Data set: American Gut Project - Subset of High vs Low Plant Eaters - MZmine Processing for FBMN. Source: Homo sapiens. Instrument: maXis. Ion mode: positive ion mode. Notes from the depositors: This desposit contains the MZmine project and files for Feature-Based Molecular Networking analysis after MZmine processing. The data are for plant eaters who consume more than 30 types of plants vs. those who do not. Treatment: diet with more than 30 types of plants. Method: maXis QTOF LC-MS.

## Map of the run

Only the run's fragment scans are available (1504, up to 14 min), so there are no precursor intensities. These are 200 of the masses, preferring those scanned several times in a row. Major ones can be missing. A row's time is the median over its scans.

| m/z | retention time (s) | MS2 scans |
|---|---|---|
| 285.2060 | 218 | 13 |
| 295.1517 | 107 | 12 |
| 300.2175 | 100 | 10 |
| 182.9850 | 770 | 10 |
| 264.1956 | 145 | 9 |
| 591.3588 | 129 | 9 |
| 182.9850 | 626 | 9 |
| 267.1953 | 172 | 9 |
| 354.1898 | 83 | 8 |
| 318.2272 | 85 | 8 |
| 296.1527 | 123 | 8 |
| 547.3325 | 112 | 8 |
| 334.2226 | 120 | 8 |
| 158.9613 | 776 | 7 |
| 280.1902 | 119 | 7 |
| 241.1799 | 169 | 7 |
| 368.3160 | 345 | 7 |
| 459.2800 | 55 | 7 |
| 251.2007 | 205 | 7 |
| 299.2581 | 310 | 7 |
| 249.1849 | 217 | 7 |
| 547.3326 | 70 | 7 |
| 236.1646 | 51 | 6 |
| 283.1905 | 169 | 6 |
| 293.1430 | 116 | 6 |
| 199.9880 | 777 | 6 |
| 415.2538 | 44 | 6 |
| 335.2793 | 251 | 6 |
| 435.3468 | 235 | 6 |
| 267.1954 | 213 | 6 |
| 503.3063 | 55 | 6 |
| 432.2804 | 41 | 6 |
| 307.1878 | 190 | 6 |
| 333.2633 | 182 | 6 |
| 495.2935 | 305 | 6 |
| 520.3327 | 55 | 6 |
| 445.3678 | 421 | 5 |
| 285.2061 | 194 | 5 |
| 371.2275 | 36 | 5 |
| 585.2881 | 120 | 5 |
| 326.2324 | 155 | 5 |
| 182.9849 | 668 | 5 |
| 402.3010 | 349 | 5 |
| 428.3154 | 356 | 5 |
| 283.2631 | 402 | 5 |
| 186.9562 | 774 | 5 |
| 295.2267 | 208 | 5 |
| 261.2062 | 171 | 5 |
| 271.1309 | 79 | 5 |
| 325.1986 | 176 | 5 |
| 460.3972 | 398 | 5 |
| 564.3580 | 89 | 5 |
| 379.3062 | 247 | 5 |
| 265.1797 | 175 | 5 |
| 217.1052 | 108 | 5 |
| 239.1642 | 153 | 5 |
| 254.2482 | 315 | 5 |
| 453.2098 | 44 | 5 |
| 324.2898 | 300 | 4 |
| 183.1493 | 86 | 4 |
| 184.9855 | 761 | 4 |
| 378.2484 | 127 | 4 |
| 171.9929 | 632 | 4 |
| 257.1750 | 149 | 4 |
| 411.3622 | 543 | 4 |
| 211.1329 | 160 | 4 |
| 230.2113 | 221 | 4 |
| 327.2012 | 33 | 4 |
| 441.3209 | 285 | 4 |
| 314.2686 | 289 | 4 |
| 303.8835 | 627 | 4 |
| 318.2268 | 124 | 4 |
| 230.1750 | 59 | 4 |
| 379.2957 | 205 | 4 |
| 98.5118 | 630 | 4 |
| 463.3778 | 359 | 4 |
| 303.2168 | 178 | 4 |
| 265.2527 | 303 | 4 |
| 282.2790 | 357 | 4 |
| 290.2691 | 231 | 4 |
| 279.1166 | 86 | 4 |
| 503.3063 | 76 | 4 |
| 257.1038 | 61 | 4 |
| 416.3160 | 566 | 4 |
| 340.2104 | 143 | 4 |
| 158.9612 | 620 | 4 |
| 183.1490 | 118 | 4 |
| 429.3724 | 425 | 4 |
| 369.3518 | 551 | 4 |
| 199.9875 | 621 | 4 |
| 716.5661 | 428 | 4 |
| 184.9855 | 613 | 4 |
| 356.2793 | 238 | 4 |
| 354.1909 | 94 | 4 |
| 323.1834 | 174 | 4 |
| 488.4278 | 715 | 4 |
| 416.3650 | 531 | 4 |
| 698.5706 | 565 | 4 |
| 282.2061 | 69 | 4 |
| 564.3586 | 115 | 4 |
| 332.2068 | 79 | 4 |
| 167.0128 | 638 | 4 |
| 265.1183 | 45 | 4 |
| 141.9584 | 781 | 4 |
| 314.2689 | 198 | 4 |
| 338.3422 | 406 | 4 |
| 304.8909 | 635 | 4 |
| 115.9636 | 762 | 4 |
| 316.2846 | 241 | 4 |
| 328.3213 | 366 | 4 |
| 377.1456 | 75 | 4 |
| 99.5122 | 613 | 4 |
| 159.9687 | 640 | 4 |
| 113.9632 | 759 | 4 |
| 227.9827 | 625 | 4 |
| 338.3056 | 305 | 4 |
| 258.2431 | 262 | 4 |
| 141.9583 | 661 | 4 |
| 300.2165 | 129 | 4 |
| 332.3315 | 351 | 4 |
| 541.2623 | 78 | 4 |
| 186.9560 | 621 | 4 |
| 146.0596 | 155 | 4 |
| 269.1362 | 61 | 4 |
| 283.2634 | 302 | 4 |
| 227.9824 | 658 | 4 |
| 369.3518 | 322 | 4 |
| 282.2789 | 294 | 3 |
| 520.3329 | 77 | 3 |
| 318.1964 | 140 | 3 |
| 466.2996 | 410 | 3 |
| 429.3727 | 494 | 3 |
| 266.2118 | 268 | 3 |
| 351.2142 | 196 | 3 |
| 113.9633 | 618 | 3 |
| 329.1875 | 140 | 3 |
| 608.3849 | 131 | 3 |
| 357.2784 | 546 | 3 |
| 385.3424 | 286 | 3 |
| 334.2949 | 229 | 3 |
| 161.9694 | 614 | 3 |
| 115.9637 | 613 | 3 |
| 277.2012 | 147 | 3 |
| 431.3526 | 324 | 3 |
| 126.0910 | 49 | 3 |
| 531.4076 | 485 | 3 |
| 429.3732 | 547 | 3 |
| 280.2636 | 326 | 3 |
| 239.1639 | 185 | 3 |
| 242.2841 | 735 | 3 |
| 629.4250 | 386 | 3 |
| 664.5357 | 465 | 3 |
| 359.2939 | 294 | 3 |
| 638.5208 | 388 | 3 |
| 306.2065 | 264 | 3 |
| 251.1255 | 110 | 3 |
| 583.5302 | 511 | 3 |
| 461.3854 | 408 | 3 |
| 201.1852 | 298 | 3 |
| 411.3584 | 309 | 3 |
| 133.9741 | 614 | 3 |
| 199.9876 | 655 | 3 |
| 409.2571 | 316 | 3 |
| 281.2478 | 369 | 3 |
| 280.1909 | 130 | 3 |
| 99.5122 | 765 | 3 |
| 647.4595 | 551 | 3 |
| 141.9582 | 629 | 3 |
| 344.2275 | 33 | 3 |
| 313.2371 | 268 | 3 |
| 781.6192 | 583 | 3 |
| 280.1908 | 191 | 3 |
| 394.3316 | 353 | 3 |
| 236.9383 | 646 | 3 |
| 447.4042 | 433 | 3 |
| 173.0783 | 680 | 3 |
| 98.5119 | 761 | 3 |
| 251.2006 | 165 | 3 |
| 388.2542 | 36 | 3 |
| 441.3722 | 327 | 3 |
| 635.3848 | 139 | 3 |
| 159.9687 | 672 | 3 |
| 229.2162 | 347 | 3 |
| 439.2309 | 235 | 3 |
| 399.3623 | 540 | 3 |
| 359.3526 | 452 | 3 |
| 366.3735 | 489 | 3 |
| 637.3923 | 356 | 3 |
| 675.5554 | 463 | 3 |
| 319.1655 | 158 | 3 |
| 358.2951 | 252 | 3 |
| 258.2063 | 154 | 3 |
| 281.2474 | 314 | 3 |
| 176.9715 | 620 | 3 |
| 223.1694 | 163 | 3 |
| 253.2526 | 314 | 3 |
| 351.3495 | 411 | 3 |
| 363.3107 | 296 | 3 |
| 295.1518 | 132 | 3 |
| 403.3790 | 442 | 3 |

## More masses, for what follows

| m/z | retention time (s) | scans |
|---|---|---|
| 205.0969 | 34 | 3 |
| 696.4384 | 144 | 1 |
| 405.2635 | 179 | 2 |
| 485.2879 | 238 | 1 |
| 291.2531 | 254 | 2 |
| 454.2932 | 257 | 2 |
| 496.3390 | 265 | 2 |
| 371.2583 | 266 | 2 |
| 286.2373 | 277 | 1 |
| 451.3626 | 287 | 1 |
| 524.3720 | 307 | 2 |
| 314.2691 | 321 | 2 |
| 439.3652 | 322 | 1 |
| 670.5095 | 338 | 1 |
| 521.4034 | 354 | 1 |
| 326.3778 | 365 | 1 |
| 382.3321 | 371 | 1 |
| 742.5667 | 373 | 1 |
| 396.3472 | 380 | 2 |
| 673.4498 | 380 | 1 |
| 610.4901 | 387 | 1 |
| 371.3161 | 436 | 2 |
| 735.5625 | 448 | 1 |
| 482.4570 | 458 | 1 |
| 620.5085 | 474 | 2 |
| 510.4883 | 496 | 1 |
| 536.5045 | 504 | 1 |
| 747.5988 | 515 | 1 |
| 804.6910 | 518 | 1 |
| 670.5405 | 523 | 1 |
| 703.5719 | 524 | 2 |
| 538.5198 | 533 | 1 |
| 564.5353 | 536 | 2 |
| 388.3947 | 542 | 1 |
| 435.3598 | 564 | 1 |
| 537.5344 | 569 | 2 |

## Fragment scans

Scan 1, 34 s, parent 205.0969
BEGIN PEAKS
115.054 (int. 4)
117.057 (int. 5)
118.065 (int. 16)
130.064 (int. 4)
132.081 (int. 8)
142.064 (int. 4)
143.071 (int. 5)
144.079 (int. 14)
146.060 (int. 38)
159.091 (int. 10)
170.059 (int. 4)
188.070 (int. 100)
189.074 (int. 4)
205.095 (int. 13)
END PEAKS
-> Neutral formula C11H12N2O2 ([M+H]+); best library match Tryptophan, SMILES O=C(O)C(N)Cc1c[nH]c2ccccc12. Could also be O=C(O)CNCc1c[nH]c2ccccc12.
Assigned peaks: 115.054 = C9H7+ (loss of C2H6N2O2); 118.065 = C8H8N+ (loss of C3H5NO2); 130.064 = C9H8N+ (loss of C2H5NO2); 132.081 = C9H10N+ (loss of C2H3NO2); 142.064 = C10H8N+ (loss of CH5NO2); 146.060 = C9H8NO+ (loss of C2H5NO); 159.091 = C10H11N2+ (loss of CH2O2); 170.059 = C11H8NO+ (loss of H2O + NH3); 188.070 = C11H10NO2+ (loss of NH3); 205.095 = C11H13N2O2+ precursor

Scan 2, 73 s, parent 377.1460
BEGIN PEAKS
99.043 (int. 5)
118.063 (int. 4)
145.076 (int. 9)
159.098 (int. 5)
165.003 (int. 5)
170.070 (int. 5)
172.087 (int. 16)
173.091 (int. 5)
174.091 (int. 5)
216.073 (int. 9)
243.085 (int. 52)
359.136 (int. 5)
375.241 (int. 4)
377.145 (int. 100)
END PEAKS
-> Likely Riboflavin, Cc1cc2nc3c(=O)[nH]c(=O)nc-3n(CC(O)C(O)C(O)CO)c2cc1C (C17H20N4O6, [M+H]+).
Assigned peaks: 99.043 = C5H7O2+; 145.076 = C9H9N2+; 170.070 = C10H8N3+; 172.087 = C10H10N3+; 216.073 = C8H12N2O5+•; 243.085 = C11H15O6+ (loss of C6H6N4); 377.145 = C17H21N4O6+ precursor
Possible structures for C17H20N4O6 [M+H]+ (probability): Riboflavin, Cc1cc2nc3c(=O)[nH]c(=O)nc-3n(CC(O)C(O)C(O)CO)c2cc1C, p=0.78; Cc1cc2nc3[nH]c(=O)n(CC(O)C(O)C(O)CO)c(=O)c3nc2cc1C, p=0.05; Cc1cccc2c1nc1c(=O)n(C)c(=O)nc-1n2CC(O)C(O)C(O)CO, p=0.04; Cc1ccc2c(nc3c(=O)[nH]c(=O)nc-3n2CC(O)C(O)C(O)CO)c1C, p=0.03; Cc1cc2nc(-c3nnco3)c(=O)n(CC(O)C(O)C(O)CO)c2cc1C, p=0.03; not listed, p=0.07

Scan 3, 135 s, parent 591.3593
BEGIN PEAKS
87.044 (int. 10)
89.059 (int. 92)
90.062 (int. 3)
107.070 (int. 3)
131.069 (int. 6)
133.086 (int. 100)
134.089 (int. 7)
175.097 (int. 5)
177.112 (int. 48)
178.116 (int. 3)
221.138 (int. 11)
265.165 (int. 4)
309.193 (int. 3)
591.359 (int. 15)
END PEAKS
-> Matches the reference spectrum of HO-PEG13-OH. Formula C26H54O14, ion [M+H]+, structure OCCOCCOCCOCCOCCOCCOCCOCCOCCOCCOCCOCCOCCO. Stereochemistry is not determined.
Assigned peaks: 87.044 = C4H7O2+; 89.059 = C4H9O2+; 131.069 = C6H11O3+; 133.086 = C6H13O3+; 175.097 = C8H15O4+; 177.112 = C8H17O4+; 221.138 = C10H21O5+; 265.165 = C12H25O6+; 591.359 = C26H55O14+ precursor

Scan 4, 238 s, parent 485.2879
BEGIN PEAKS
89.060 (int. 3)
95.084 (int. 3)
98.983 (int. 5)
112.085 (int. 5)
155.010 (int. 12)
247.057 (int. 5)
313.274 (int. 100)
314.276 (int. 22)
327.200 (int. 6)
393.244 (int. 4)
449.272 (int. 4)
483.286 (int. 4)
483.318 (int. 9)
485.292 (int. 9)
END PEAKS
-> Tentative: LPG 16:0 (C22H45O9P, [M+H]+).
Assigned peaks: 155.010 = C3H8O5P+; 247.057 = C6H16O8P+; 313.274 = C19H37O3+ (loss of C3H9O6P); 485.292 = C22H46O9P+ precursor

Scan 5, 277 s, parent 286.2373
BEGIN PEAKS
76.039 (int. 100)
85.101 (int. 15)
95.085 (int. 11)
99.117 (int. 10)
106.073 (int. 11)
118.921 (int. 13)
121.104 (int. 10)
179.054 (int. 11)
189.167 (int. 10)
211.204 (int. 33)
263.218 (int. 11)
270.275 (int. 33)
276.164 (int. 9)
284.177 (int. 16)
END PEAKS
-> [M+H]+ of C16H31NO3; a weak lead is Gly-C14:0, CCCCCCCCCCCCCC(=O)NCC(=O)O or something close to it.
Assigned peaks: 76.039 = C2H6NO2+; 85.101 = C6H13+; 95.085 = C7H11+ (loss of C9H21NO3); 99.117 = C7H15+ (loss of C9H17NO3); 211.204 = C14H27O+ (loss of C2H5NO2)

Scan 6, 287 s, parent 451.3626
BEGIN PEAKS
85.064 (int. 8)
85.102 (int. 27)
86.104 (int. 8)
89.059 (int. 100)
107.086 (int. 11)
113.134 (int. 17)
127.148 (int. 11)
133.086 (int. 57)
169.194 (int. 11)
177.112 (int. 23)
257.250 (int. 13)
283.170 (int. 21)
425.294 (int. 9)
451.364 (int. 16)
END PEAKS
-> [M+H]+ of C24H50O7; a weak lead is Hexaethylene glycol monododecyl ether, CCCCCCCCCCCCOCCOCCOCCOCCOCCOCCO or something close to it. A better scan would help confirm this.
Assigned peaks: 85.064 = C5H9O+; 85.102 = C6H13+; 107.086 = C8H11+; 127.148 = C9H19+; 169.194 = C12H25+; 451.364 = C24H51O7+ precursor

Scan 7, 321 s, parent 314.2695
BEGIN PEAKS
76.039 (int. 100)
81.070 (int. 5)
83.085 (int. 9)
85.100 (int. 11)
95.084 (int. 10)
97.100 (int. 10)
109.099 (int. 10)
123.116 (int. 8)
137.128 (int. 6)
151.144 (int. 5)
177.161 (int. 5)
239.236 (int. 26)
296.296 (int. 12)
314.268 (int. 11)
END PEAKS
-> Likely N-palmitoylglycine, CCCCCCCCCCCCCCCC(=O)NCC(=O)O or a close isomer (C18H35NO3, [M+H]+). Class: Carboxylic acids and derivatives.
Assigned peaks: 76.039 = C2H6NO2+; 81.070 = C6H9+; 83.085 = C6H11+; 85.100 = C6H13+; 123.116 = C9H15+ (loss of C9H21NO3); 239.236 = C16H31O+ (loss of C2H5NO2); 314.268 = C18H36NO3+ precursor

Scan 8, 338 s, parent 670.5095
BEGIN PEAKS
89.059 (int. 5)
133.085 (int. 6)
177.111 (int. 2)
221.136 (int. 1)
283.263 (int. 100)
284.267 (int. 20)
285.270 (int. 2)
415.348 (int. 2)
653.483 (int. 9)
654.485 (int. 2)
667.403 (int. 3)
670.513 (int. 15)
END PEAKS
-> [M+NH4]+ of C34H68O11; a weak lead is CCCCCCCCCCCCCCCC(=O)OCCOCCOCCOCCOCCOCCOCCOCCOCCO or something close to it. Class: Fatty Acyls.
Assigned peaks: 89.059 = C4H9O2+; 133.085 = C6H13O3+; 283.263 = C18H35O2+; 653.483 = C34H69O11+ (loss of NH3); 670.513 = C34H72NO11+ precursor
Possible structures for C34H68O11 [M+NH4]+ (probability): CCCCCCCCCCCCCCCC(=O)OCCOCCOCCOCCOCCOCCOCCOCCOCCO, p=0.41; not listed, p=0.59

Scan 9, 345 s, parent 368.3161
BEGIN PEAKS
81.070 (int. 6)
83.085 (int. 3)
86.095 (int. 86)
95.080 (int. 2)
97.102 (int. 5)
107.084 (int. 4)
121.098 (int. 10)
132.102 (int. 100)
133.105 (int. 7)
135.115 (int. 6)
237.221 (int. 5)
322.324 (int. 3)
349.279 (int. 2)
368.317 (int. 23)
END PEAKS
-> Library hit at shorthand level: FA 16:1 amide of leucine | C22H41NO3 | [M+H]+. Double-bond position and branching are not determined.
Assigned peaks: 81.070 = C6H9+; 83.085 = C6H11+; 86.095 = C5H12N+; 97.102 = C7H13+; 132.102 = C6H14NO2+; 237.221 = C16H29O+ (loss of C6H13NO2); 368.317 = C22H42NO3+ precursor

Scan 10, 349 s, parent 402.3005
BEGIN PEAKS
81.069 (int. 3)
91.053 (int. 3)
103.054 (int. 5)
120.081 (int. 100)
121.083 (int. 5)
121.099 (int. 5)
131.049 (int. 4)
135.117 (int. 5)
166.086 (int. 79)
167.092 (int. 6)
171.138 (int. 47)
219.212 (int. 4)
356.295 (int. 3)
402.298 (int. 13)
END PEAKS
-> C25H39NO3, [M+H]+: FA 16:1 amide of phenylalanine or an isomer (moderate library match). The chain is known only by its carbons and double bonds.
Assigned peaks: 81.069 = C6H9+; 103.054 = C8H7+; 120.081 = C8H10N+; 131.049 = C9H7O+; 135.117 = C10H15+; 166.086 = C9H12NO2+; 356.295 = C24H38NO+ (loss of CH2O2); 402.298 = C25H40NO3+ precursor

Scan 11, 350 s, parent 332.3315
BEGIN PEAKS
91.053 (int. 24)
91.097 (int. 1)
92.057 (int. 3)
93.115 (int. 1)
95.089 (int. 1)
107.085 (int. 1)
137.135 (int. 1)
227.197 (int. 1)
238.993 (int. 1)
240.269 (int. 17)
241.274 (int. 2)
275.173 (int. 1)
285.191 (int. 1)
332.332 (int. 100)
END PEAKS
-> Benzyl-dimethyl-tetradecylammonium, CCCCCCCCCCCCCC[N+](C)(C)Cc1ccccc1 or a close isomer (C23H42N, [M]+). Class: Benzene and substituted derivatives.
Assigned peaks: 91.053 = C7H7+; 107.085 = C8H11+; 332.332 = C23H42N+ precursor

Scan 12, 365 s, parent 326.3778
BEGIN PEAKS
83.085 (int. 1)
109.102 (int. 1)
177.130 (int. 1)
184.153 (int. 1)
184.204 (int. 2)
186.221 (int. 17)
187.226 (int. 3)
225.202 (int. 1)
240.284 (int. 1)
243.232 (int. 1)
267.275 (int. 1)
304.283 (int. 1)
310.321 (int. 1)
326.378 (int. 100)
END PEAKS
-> Likely Didecyl-dimethylammonium, CCCCCCCCCC[N+](C)(C)CCCCCCCCCC or a close isomer (C22H48N, [M]+).
Assigned peaks: 83.085 = C6H11+; 186.221 = C12H28N+ (loss of C10H20); 326.378 = C22H48N+ precursor
Possible structures for C22H48N [M]+ (probability): Didecyl-dimethylammonium, CCCCCCCCCC[N+](C)(C)CCCCCCCCCC, p=0.39; not listed, p=0.61

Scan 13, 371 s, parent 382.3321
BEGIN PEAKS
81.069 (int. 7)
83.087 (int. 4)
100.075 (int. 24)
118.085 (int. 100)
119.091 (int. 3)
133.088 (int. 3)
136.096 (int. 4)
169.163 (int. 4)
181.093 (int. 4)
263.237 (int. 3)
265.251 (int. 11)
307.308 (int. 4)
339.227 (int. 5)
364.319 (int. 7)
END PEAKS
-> Tentatively the lipid FA 18:1 amide of valine (C23H43NO3, [M+H]+).
Assigned peaks: 81.069 = C6H9+; 100.075 = C5H10NO+; 118.085 = C5H12NO2+; 265.251 = C18H33O+ (loss of C5H11NO2); 364.319 = C23H42NO2+ (loss of H2O)

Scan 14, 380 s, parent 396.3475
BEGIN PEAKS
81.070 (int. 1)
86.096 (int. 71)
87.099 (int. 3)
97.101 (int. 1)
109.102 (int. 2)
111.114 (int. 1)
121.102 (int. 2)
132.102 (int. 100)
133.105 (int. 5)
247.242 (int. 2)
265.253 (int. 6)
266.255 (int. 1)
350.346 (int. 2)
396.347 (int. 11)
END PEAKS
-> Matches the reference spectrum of FA 18:1 amide of leucine: C24H45NO3, ion [M+H]+. Double-bond position and branching are not determined.
Assigned peaks: 81.070 = C6H9+; 86.096 = C5H12N+; 97.101 = C7H13+; 109.102 = C8H13+; 121.102 = C9H13+; 132.102 = C6H14NO2+; 247.242 = C18H31+ (loss of C6H15NO3); 265.253 = C18H33O+ (loss of C6H13NO2); 396.347 = C24H46NO3+ precursor

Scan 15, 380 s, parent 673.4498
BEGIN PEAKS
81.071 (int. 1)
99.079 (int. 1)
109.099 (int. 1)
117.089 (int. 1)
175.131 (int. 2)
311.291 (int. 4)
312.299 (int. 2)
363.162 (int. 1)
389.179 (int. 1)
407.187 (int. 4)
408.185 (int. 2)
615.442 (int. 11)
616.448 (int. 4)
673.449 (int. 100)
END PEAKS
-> [M+Na]+ of C34H66O11; a weak lead is CCCCCCCCCCCCCCCCCC(=O)OCCOCCOCCOCCOCCOCCOCCOCC(=O)O or something close to it. A better scan would help confirm this.
Assigned peaks: 363.162 = C14H28NaO9+; 407.187 = C16H32NaO10+; 673.449 = C34H66NaO11+ precursor

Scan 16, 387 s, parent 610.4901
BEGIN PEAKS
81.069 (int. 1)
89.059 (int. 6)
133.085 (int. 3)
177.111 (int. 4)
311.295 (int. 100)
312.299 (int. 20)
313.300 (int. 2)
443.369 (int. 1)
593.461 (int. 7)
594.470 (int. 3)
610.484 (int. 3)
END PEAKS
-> [M+NH4]+ of C32H64O9; a weak lead is CCCCCCCCCCCCCCCCCC(=O)OCCOCCOCCOCCOCCOCCOCCO or something close to it. Class: Fatty Acyls.
Assigned peaks: 311.295 = C20H39O2+; 593.461 = C32H65O9+ (loss of NH3); 610.484 = C32H68NO9+ precursor

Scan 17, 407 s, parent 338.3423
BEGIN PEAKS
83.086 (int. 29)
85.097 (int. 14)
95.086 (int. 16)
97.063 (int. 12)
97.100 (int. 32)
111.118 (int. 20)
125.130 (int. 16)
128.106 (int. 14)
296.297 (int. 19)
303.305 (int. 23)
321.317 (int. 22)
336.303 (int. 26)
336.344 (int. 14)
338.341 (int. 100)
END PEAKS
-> Likely the lipid FA 22:1 amide (C22H43NO, [M+H]+).

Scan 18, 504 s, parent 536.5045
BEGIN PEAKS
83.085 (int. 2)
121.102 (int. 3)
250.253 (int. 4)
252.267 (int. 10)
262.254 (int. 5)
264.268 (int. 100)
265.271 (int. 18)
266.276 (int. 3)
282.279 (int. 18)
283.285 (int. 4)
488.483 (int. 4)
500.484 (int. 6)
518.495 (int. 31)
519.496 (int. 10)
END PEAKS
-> ceramide; Cer 18:1;O2/16:1; C34H65NO3; [M+H]+.
Assigned peaks: 252.267 = C17H34N+; 264.268 = C18H34N+; 282.279 = C18H36NO+; 488.483 = C33H62NO+ (loss of CH4O2); 500.484 = C34H62NO+ (loss of 2 H2O)

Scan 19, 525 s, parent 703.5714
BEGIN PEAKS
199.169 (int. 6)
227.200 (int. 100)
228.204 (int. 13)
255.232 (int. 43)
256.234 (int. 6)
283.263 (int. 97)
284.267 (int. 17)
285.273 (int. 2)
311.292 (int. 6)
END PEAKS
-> Likely CCCCCCCCCCCCCCCC(=O)OCCOCCOCCOCCOCCOCCOC(=O)CCCCCCCCCCC or a close isomer (C40H78O9, [M+H]+).
Assigned peaks: 199.169 = C12H23O2+; 227.200 = C14H27O2+; 255.232 = C16H31O2+; 283.263 = C18H35O2+; 311.292 = C20H39O2+

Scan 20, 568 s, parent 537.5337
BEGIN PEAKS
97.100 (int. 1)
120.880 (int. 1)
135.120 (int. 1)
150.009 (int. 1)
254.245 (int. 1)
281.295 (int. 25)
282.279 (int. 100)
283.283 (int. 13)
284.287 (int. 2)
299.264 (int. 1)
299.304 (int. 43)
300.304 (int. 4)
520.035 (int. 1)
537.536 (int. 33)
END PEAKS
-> [M+H]+ of C34H68N2O2; a weak lead is N-[2-(hexadecanoylamino)ethyl]hexadecanamide, CCCCCCCCCCCCCCCC(=O)NCCNC(=O)CCCCCCCCCCCCCCC or something close to it.
Assigned peaks: 281.295 = C18H37N2+; 282.279 = C18H36NO+; 299.304 = C18H39N2O+; 537.536 = C34H69N2O2+ precursor

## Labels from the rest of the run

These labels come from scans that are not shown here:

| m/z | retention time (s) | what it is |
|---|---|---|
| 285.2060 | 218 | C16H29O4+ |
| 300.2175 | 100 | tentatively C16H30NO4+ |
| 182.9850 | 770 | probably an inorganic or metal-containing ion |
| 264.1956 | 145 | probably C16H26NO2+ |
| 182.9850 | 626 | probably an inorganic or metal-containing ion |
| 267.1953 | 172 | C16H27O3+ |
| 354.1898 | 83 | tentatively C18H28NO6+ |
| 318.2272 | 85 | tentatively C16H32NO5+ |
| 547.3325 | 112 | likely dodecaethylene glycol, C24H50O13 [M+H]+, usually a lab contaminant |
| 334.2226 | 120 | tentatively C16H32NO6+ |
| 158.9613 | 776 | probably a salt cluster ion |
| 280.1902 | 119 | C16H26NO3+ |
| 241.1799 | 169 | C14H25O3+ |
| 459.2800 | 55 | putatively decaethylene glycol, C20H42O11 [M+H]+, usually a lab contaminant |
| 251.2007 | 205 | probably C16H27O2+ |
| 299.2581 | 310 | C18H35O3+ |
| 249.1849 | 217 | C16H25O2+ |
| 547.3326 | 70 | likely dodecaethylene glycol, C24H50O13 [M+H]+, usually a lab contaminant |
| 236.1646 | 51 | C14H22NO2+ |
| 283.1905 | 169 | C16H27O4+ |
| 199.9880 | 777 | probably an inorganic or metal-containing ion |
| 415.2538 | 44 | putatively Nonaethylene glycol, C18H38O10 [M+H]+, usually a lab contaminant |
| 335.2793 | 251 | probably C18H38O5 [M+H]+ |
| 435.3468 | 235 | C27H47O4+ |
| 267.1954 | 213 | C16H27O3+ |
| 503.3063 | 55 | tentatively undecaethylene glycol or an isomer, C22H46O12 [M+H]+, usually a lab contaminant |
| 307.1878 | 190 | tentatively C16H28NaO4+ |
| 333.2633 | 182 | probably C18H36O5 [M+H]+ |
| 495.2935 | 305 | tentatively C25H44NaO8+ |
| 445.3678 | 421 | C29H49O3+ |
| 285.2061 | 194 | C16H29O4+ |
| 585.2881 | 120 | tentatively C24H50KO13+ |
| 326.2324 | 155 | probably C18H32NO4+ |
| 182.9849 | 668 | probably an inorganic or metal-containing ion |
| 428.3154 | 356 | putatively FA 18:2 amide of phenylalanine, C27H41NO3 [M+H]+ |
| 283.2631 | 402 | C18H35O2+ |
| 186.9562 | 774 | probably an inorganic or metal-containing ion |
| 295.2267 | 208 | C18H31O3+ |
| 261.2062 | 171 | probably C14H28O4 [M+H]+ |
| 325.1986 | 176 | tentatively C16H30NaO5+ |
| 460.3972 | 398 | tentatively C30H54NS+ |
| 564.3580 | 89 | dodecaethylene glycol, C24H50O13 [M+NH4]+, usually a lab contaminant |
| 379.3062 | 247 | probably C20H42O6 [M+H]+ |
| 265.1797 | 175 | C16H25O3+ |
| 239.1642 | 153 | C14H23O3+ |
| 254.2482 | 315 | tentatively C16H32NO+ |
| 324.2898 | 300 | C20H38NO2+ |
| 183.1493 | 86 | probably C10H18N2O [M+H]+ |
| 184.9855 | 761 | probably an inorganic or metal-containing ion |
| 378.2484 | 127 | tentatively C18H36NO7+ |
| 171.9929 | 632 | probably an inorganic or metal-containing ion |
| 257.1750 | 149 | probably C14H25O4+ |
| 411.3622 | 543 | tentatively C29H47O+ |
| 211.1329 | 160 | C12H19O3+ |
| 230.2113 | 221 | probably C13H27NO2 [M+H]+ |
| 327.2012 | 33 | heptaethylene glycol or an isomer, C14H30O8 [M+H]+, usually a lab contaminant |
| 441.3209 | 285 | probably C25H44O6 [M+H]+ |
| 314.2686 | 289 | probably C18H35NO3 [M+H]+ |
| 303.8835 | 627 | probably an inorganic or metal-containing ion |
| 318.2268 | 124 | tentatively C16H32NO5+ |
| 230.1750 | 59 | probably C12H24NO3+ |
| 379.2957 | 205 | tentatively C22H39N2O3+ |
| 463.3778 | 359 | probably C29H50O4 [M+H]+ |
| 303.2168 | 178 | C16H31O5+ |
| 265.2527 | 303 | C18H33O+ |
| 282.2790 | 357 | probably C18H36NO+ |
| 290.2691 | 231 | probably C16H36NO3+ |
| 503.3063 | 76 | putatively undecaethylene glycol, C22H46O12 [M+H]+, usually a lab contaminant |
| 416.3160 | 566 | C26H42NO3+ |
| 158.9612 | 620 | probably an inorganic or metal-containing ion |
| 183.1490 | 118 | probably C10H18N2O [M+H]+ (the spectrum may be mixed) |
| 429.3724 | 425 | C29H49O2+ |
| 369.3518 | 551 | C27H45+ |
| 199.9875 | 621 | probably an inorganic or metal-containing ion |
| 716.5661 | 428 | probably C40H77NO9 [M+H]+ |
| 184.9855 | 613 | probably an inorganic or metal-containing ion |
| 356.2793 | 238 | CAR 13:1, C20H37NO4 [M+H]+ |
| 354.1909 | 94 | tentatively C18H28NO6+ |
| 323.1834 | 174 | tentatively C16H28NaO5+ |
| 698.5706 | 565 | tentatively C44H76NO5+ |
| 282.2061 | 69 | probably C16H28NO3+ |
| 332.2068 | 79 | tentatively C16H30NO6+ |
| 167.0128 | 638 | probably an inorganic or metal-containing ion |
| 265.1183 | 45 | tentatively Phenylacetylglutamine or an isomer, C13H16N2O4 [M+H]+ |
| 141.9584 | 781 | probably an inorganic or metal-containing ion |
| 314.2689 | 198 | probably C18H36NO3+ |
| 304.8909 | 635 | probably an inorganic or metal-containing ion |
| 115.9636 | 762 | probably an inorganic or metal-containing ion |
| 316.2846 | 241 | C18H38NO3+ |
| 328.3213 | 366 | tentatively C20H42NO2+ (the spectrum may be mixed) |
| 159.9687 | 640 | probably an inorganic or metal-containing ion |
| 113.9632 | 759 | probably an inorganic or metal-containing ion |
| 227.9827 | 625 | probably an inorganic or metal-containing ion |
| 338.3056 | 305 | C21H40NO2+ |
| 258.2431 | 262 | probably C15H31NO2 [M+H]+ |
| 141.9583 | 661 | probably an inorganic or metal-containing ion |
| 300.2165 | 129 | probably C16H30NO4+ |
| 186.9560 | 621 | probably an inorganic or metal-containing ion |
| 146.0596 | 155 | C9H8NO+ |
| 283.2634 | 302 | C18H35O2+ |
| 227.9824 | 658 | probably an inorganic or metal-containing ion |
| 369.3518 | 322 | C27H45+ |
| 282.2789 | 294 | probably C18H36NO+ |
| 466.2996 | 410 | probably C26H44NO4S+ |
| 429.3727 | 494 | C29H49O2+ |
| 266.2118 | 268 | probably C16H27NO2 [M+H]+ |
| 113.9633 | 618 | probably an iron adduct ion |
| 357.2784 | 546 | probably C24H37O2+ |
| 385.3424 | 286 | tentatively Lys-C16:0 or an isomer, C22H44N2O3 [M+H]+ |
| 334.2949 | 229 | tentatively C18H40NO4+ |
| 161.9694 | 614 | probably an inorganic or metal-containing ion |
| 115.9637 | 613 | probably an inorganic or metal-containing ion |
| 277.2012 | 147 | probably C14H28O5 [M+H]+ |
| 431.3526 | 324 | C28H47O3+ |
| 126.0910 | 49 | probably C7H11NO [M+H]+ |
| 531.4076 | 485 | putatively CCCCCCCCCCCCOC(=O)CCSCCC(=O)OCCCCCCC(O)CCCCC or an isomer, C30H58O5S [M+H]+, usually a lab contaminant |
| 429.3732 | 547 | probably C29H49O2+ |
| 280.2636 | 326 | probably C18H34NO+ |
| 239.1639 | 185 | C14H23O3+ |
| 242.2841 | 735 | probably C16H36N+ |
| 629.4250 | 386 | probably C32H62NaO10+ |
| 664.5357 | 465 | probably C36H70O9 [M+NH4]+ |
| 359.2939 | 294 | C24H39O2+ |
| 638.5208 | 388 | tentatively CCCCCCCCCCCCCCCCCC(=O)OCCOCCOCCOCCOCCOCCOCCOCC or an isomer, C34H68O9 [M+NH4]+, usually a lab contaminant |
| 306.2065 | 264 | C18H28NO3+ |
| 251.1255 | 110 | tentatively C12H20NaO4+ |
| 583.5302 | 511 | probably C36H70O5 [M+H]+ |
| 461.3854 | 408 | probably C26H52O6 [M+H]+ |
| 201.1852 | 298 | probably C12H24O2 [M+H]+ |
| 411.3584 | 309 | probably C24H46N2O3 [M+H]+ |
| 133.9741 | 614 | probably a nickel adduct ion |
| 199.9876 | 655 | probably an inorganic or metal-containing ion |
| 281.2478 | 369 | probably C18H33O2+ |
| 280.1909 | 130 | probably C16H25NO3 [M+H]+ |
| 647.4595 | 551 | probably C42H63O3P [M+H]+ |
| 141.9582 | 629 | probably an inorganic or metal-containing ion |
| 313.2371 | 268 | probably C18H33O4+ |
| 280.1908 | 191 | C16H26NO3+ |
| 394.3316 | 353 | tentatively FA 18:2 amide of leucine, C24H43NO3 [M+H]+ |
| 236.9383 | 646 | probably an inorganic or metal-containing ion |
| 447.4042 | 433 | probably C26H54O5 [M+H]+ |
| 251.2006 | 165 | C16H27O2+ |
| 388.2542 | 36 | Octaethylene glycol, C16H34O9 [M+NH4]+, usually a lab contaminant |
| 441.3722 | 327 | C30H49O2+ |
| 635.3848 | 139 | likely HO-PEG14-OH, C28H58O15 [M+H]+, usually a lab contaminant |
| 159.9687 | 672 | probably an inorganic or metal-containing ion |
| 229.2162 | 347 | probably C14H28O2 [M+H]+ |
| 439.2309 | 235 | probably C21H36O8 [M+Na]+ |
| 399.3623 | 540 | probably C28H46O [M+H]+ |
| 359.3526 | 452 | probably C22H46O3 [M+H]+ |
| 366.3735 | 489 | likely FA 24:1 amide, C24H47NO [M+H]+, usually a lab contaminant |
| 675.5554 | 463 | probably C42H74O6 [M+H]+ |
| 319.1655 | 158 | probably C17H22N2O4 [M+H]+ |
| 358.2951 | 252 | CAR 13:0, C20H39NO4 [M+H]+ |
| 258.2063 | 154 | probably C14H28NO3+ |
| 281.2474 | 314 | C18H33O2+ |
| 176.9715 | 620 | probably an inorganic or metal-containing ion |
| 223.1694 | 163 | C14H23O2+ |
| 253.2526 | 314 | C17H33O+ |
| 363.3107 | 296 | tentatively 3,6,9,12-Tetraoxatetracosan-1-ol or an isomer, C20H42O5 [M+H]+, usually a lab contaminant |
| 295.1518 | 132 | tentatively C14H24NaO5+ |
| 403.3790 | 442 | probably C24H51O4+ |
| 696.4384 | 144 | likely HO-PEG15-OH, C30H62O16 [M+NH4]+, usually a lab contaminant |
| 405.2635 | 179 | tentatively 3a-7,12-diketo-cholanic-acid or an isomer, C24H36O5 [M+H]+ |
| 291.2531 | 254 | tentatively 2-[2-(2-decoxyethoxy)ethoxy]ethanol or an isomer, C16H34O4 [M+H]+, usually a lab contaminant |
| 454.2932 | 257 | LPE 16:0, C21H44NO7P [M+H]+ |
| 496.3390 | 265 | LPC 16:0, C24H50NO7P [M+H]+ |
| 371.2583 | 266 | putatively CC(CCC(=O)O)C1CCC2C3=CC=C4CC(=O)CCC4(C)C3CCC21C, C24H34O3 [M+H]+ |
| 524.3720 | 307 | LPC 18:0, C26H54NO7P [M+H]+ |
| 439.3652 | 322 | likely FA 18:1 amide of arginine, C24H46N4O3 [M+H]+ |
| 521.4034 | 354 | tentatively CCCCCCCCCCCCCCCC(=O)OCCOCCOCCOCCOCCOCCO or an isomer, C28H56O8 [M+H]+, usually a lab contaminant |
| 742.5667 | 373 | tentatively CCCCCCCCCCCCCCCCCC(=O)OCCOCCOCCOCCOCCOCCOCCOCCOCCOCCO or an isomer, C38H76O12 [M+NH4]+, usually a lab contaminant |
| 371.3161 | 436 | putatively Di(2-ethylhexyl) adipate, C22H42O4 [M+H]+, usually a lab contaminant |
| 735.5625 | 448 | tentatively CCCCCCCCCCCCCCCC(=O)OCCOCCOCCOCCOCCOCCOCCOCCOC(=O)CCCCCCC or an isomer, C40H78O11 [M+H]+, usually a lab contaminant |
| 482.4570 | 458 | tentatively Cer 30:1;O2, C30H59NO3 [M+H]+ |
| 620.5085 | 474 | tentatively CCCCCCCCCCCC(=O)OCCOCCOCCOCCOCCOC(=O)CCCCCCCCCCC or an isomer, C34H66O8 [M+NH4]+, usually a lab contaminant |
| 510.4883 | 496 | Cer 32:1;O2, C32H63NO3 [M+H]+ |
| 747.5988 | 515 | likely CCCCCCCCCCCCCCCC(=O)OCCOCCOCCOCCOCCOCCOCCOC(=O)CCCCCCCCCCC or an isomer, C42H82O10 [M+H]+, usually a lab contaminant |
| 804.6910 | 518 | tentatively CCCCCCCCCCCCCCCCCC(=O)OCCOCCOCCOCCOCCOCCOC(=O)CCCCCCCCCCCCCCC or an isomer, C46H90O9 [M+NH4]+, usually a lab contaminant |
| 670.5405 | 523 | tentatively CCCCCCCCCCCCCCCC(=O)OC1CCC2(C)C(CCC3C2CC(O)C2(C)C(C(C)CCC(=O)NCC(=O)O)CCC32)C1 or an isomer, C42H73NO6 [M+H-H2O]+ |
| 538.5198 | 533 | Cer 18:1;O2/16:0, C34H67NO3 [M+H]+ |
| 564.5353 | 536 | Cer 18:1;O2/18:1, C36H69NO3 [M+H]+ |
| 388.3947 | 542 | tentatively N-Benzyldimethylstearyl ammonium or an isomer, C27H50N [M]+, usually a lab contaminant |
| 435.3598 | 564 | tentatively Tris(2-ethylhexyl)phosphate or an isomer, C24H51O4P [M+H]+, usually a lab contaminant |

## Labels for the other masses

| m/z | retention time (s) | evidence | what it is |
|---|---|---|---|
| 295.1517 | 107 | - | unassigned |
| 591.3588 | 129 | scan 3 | putatively HO-PEG13-OH, C26H54O14 [M+H]+, usually a lab contaminant |
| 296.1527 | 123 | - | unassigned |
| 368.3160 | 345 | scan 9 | putatively FA 16:1 amide of leucine, C22H41NO3 [M+H]+ |
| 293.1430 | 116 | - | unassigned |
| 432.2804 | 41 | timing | probably [M+NH4]+ of the molecule that gives 415.2538 (putatively Nonaethylene glycol), usually a lab contaminant |
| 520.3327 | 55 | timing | probably [M+NH4]+ of the molecule that gives 503.3063 (tentatively undecaethylene glycol or an isomer), usually a lab contaminant |
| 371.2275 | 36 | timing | probably [M+H]+ of the molecule that gives 388.2542 (Octaethylene glycol), usually a lab contaminant |
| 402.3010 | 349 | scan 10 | tentatively FA 16:1 amide of phenylalanine or an isomer, C25H39NO3 [M+H]+ |
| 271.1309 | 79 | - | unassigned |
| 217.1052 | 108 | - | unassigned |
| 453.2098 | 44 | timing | probably [M+K]+ of the molecule that gives 415.2538 (putatively Nonaethylene glycol), usually a lab contaminant |
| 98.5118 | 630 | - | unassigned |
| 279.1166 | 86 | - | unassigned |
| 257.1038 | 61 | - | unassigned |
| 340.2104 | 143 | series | likely a PEG-type polymer or detergent, in a series with steps of C2H4O |
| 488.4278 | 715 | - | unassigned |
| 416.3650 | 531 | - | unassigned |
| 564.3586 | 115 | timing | probably [M+NH4]+ of the molecule that gives 547.3325 (likely dodecaethylene glycol), usually a lab contaminant |
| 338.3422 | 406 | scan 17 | likely FA 22:1 amide, C22H43NO [M+H]+, usually a lab contaminant |
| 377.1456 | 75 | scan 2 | likely Riboflavin, C17H20N4O6 [M+H]+ |
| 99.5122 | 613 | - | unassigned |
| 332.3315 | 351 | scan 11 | Benzyl-dimethyl-tetradecylammonium or an isomer, C23H42N [M]+, usually a lab contaminant |
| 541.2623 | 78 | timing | probably [M+K]+ of the molecule that gives 503.3063 (putatively undecaethylene glycol), usually a lab contaminant |
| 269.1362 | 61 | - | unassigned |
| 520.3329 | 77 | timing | probably [M+NH4]+ of the molecule that gives 503.3063 (putatively undecaethylene glycol), usually a lab contaminant |
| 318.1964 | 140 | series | likely a PEG-type polymer or detergent, in a series with steps of C2H4O |
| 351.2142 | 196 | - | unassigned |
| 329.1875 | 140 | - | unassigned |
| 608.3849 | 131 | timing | probably [M+NH4]+ of the molecule that gives 591.3588 (putatively HO-PEG13-OH), usually a lab contaminant |
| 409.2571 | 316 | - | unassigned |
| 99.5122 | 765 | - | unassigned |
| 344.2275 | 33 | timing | probably [M+NH4]+ of the molecule that gives 327.2012 (heptaethylene glycol or an isomer), usually a lab contaminant |
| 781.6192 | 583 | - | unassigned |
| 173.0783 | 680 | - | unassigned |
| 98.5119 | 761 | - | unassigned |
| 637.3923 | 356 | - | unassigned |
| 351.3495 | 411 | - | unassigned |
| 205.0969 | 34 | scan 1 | putatively Tryptophan or an isomer, C11H12N2O2 [M+H]+ |
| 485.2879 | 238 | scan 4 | tentatively LPG 16:0 or an isomer, C22H45O9P [M+H]+ |
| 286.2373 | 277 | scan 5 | tentatively Gly-C14:0 or an isomer, C16H31NO3 [M+H]+ |
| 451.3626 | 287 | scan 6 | tentatively Hexaethylene glycol monododecyl ether or an isomer, C24H50O7 [M+H]+, usually a lab contaminant |
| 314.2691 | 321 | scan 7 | likely N-palmitoylglycine or an isomer, C18H35NO3 [M+H]+ |
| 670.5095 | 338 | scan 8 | tentatively CCCCCCCCCCCCCCCC(=O)OCCOCCOCCOCCOCCOCCOCCOCCOCCO or an isomer, C34H68O11 [M+NH4]+, usually a lab contaminant |
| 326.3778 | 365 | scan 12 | likely Didecyl-dimethylammonium or an isomer, C22H48N [M]+, usually a lab contaminant |
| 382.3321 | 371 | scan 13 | tentatively FA 18:1 amide of valine, C23H43NO3 [M+H]+ |
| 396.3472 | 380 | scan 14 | putatively FA 18:1 amide of leucine, C24H45NO3 [M+H]+ |
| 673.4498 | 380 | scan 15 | tentatively CCCCCCCCCCCCCCCCCC(=O)OCCOCCOCCOCCOCCOCCOCCOCC(=O)O or an isomer, C34H66O11 [M+Na]+, usually a lab contaminant |
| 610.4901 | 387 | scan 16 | tentatively CCCCCCCCCCCCCCCCCC(=O)OCCOCCOCCOCCOCCOCCOCCO or an isomer, C32H64O9 [M+NH4]+, usually a lab contaminant |
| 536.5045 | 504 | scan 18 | Cer 18:1;O2/16:1, C34H65NO3 [M+H]+ |
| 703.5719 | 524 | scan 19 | likely CCCCCCCCCCCCCCCC(=O)OCCOCCOCCOCCOCCOCCOC(=O)CCCCCCCCCCC or an isomer, C40H78O9 [M+H]+, usually a lab contaminant |
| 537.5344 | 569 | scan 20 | tentatively N-[2-(hexadecanoylamino)ethyl]hexadecanamide or an isomer, C34H68N2O2 [M+H]+, usually a lab contaminant |

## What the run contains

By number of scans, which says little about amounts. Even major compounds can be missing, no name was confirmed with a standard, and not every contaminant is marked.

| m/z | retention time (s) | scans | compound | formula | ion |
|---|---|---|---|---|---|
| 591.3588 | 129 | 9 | putatively HO-PEG13-OH, usually a lab contaminant | C26H54O14 | [M+H]+ |
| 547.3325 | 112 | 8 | likely dodecaethylene glycol, usually a lab contaminant | C24H50O13 | [M+H]+ |
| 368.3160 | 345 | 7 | putatively FA 16:1 amide of leucine | C22H41NO3 | [M+H]+ |
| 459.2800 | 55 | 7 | putatively decaethylene glycol, usually a lab contaminant | C20H42O11 | [M+H]+ |
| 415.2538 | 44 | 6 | putatively Nonaethylene glycol, usually a lab contaminant | C18H38O10 | [M+H]+ |
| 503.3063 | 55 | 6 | tentatively undecaethylene glycol or an isomer, usually a lab contaminant | C22H46O12 | [M+H]+ |
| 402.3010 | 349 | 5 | tentatively FA 16:1 amide of phenylalanine or an isomer | C25H39NO3 | [M+H]+ |
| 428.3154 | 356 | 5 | putatively FA 18:2 amide of phenylalanine | C27H41NO3 | [M+H]+ |
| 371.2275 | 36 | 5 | Octaethylene glycol, usually a lab contaminant | C16H34O9 | probably [M+H]+ |
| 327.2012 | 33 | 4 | heptaethylene glycol or an isomer, usually a lab contaminant | C14H30O8 | [M+H]+ |
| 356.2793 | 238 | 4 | CAR 13:1 | C20H37NO4 | [M+H]+ |
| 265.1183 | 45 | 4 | tentatively Phenylacetylglutamine or an isomer | C13H16N2O4 | [M+H]+ |
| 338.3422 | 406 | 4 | likely FA 22:1 amide, usually a lab contaminant | C22H43NO | [M+H]+ |
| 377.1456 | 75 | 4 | likely Riboflavin | C17H20N4O6 | [M+H]+ |
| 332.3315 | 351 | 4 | Benzyl-dimethyl-tetradecylammonium or an isomer, usually a lab contaminant | C23H42N | [M]+ |
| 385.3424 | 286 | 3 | tentatively Lys-C16:0 or an isomer | C22H44N2O3 | [M+H]+ |
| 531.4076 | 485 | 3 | putatively CCCCCCCCCCCCOC(=O)CCSCCC(=O)OCCCCCCC(O)CCCCC or an isomer, usually a lab contaminant | C30H58O5S | [M+H]+ |
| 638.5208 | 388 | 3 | tentatively CCCCCCCCCCCCCCCCCC(=O)OCCOCCOCCOCCOCCOCCOCCOCC or an isomer, usually a lab contaminant | C34H68O9 | [M+NH4]+ |
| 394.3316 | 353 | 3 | tentatively FA 18:2 amide of leucine | C24H43NO3 | [M+H]+ |
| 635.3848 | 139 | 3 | likely HO-PEG14-OH, usually a lab contaminant | C28H58O15 | [M+H]+ |
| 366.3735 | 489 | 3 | likely FA 24:1 amide, usually a lab contaminant | C24H47NO | [M+H]+ |
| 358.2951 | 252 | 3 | CAR 13:0 | C20H39NO4 | [M+H]+ |
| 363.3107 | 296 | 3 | tentatively 3,6,9,12-Tetraoxatetracosan-1-ol or an isomer, usually a lab contaminant | C20H42O5 | [M+H]+ |
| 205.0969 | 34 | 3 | putatively Tryptophan or an isomer | C11H12N2O2 | [M+H]+ |
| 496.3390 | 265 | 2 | LPC 16:0 | C24H50NO7P | [M+H]+ |
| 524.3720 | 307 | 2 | LPC 18:0 | C26H54NO7P | [M+H]+ |
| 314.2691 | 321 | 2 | likely N-palmitoylglycine or an isomer | C18H35NO3 | [M+H]+ |
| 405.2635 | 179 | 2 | tentatively 3a-7,12-diketo-cholanic-acid or an isomer | C24H36O5 | [M+H]+ |
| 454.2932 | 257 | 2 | LPE 16:0 | C21H44NO7P | [M+H]+ |
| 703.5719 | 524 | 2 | likely CCCCCCCCCCCCCCCC(=O)OCCOCCOCCOCCOCCOCCOC(=O)CCCCCCCCCCC or an isomer, usually a lab contaminant | C40H78O9 | [M+H]+ |
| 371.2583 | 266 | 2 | putatively CC(CCC(=O)O)C1CCC2C3=CC=C4CC(=O)CCC4(C)C3CCC21C | C24H34O3 | [M+H]+ |
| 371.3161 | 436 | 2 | putatively Di(2-ethylhexyl) adipate, usually a lab contaminant | C22H42O4 | [M+H]+ |
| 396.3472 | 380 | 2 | putatively FA 18:1 amide of leucine | C24H45NO3 | [M+H]+ |
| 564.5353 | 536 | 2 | Cer 18:1;O2/18:1 | C36H69NO3 | [M+H]+ |
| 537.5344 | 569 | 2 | tentatively N-[2-(hexadecanoylamino)ethyl]hexadecanamide or an isomer, usually a lab contaminant | C34H68N2O2 | [M+H]+ |
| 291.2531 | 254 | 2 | tentatively 2-[2-(2-decoxyethoxy)ethoxy]ethanol or an isomer, usually a lab contaminant | C16H34O4 | [M+H]+ |
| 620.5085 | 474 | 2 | tentatively CCCCCCCCCCCC(=O)OCCOCCOCCOCCOCCOC(=O)CCCCCCCCCCC or an isomer, usually a lab contaminant | C34H66O8 | [M+NH4]+ |
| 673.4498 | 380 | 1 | tentatively CCCCCCCCCCCCCCCCCC(=O)OCCOCCOCCOCCOCCOCCOCCOCC(=O)O or an isomer, usually a lab contaminant | C34H66O11 | [M+Na]+ |
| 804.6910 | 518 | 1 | tentatively CCCCCCCCCCCCCCCCCC(=O)OCCOCCOCCOCCOCCOCCOC(=O)CCCCCCCCCCCCCCC or an isomer, usually a lab contaminant | C46H90O9 | [M+NH4]+ |
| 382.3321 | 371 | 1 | tentatively FA 18:1 amide of valine | C23H43NO3 | [M+H]+ |
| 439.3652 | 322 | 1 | likely FA 18:1 amide of arginine | C24H46N4O3 | [M+H]+ |
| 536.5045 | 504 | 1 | Cer 18:1;O2/16:1 | C34H65NO3 | [M+H]+ |
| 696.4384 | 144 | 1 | likely HO-PEG15-OH, usually a lab contaminant | C30H62O16 | [M+NH4]+ |
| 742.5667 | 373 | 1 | tentatively CCCCCCCCCCCCCCCCCC(=O)OCCOCCOCCOCCOCCOCCOCCOCCOCCOCCO or an isomer, usually a lab contaminant | C38H76O12 | [M+NH4]+ |
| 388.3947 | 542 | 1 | tentatively N-Benzyldimethylstearyl ammonium or an isomer, usually a lab contaminant | C27H50N | [M]+ |
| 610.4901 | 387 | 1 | tentatively CCCCCCCCCCCCCCCCCC(=O)OCCOCCOCCOCCOCCOCCOCCO or an isomer, usually a lab contaminant | C32H64O9 | [M+NH4]+ |
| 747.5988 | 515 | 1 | likely CCCCCCCCCCCCCCCC(=O)OCCOCCOCCOCCOCCOCCOCCOC(=O)CCCCCCCCCCC or an isomer, usually a lab contaminant | C42H82O10 | [M+H]+ |
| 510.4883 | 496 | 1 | Cer 32:1;O2 | C32H63NO3 | [M+H]+ |
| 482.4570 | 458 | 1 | tentatively Cer 30:1;O2 | C30H59NO3 | [M+H]+ |
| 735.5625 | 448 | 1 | tentatively CCCCCCCCCCCCCCCC(=O)OCCOCCOCCOCCOCCOCCOCCOCCOC(=O)CCCCCCC or an isomer, usually a lab contaminant | C40H78O11 | [M+H]+ |
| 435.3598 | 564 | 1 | tentatively Tris(2-ethylhexyl)phosphate or an isomer, usually a lab contaminant | C24H51O4P | [M+H]+ |
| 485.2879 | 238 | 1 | tentatively LPG 16:0 or an isomer | C22H45O9P | [M+H]+ |
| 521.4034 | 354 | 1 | tentatively CCCCCCCCCCCCCCCC(=O)OCCOCCOCCOCCOCCOCCO or an isomer, usually a lab contaminant | C28H56O8 | [M+H]+ |
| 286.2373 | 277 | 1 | tentatively Gly-C14:0 or an isomer | C16H31NO3 | [M+H]+ |
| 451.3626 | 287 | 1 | tentatively Hexaethylene glycol monododecyl ether or an isomer, usually a lab contaminant | C24H50O7 | [M+H]+ |
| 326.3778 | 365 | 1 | likely Didecyl-dimethylammonium or an isomer, usually a lab contaminant | C22H48N | [M]+ |
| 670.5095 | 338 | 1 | tentatively CCCCCCCCCCCCCCCC(=O)OCCOCCOCCOCCOCCOCCOCCOCCOCCO or an isomer, usually a lab contaminant | C34H68O11 | [M+NH4]+ |
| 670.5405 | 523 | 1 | tentatively CCCCCCCCCCCCCCCC(=O)OC1CCC2(C)C(CCC3C2CC(O)C2(C)C(C(C)CCC(=O)NCC(=O)O)CCC32)C1 or an isomer | C42H73NO6 | [M+H-H2O]+ |
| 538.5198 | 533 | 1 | Cer 18:1;O2/16:0 | C34H67NO3 | [M+H]+ |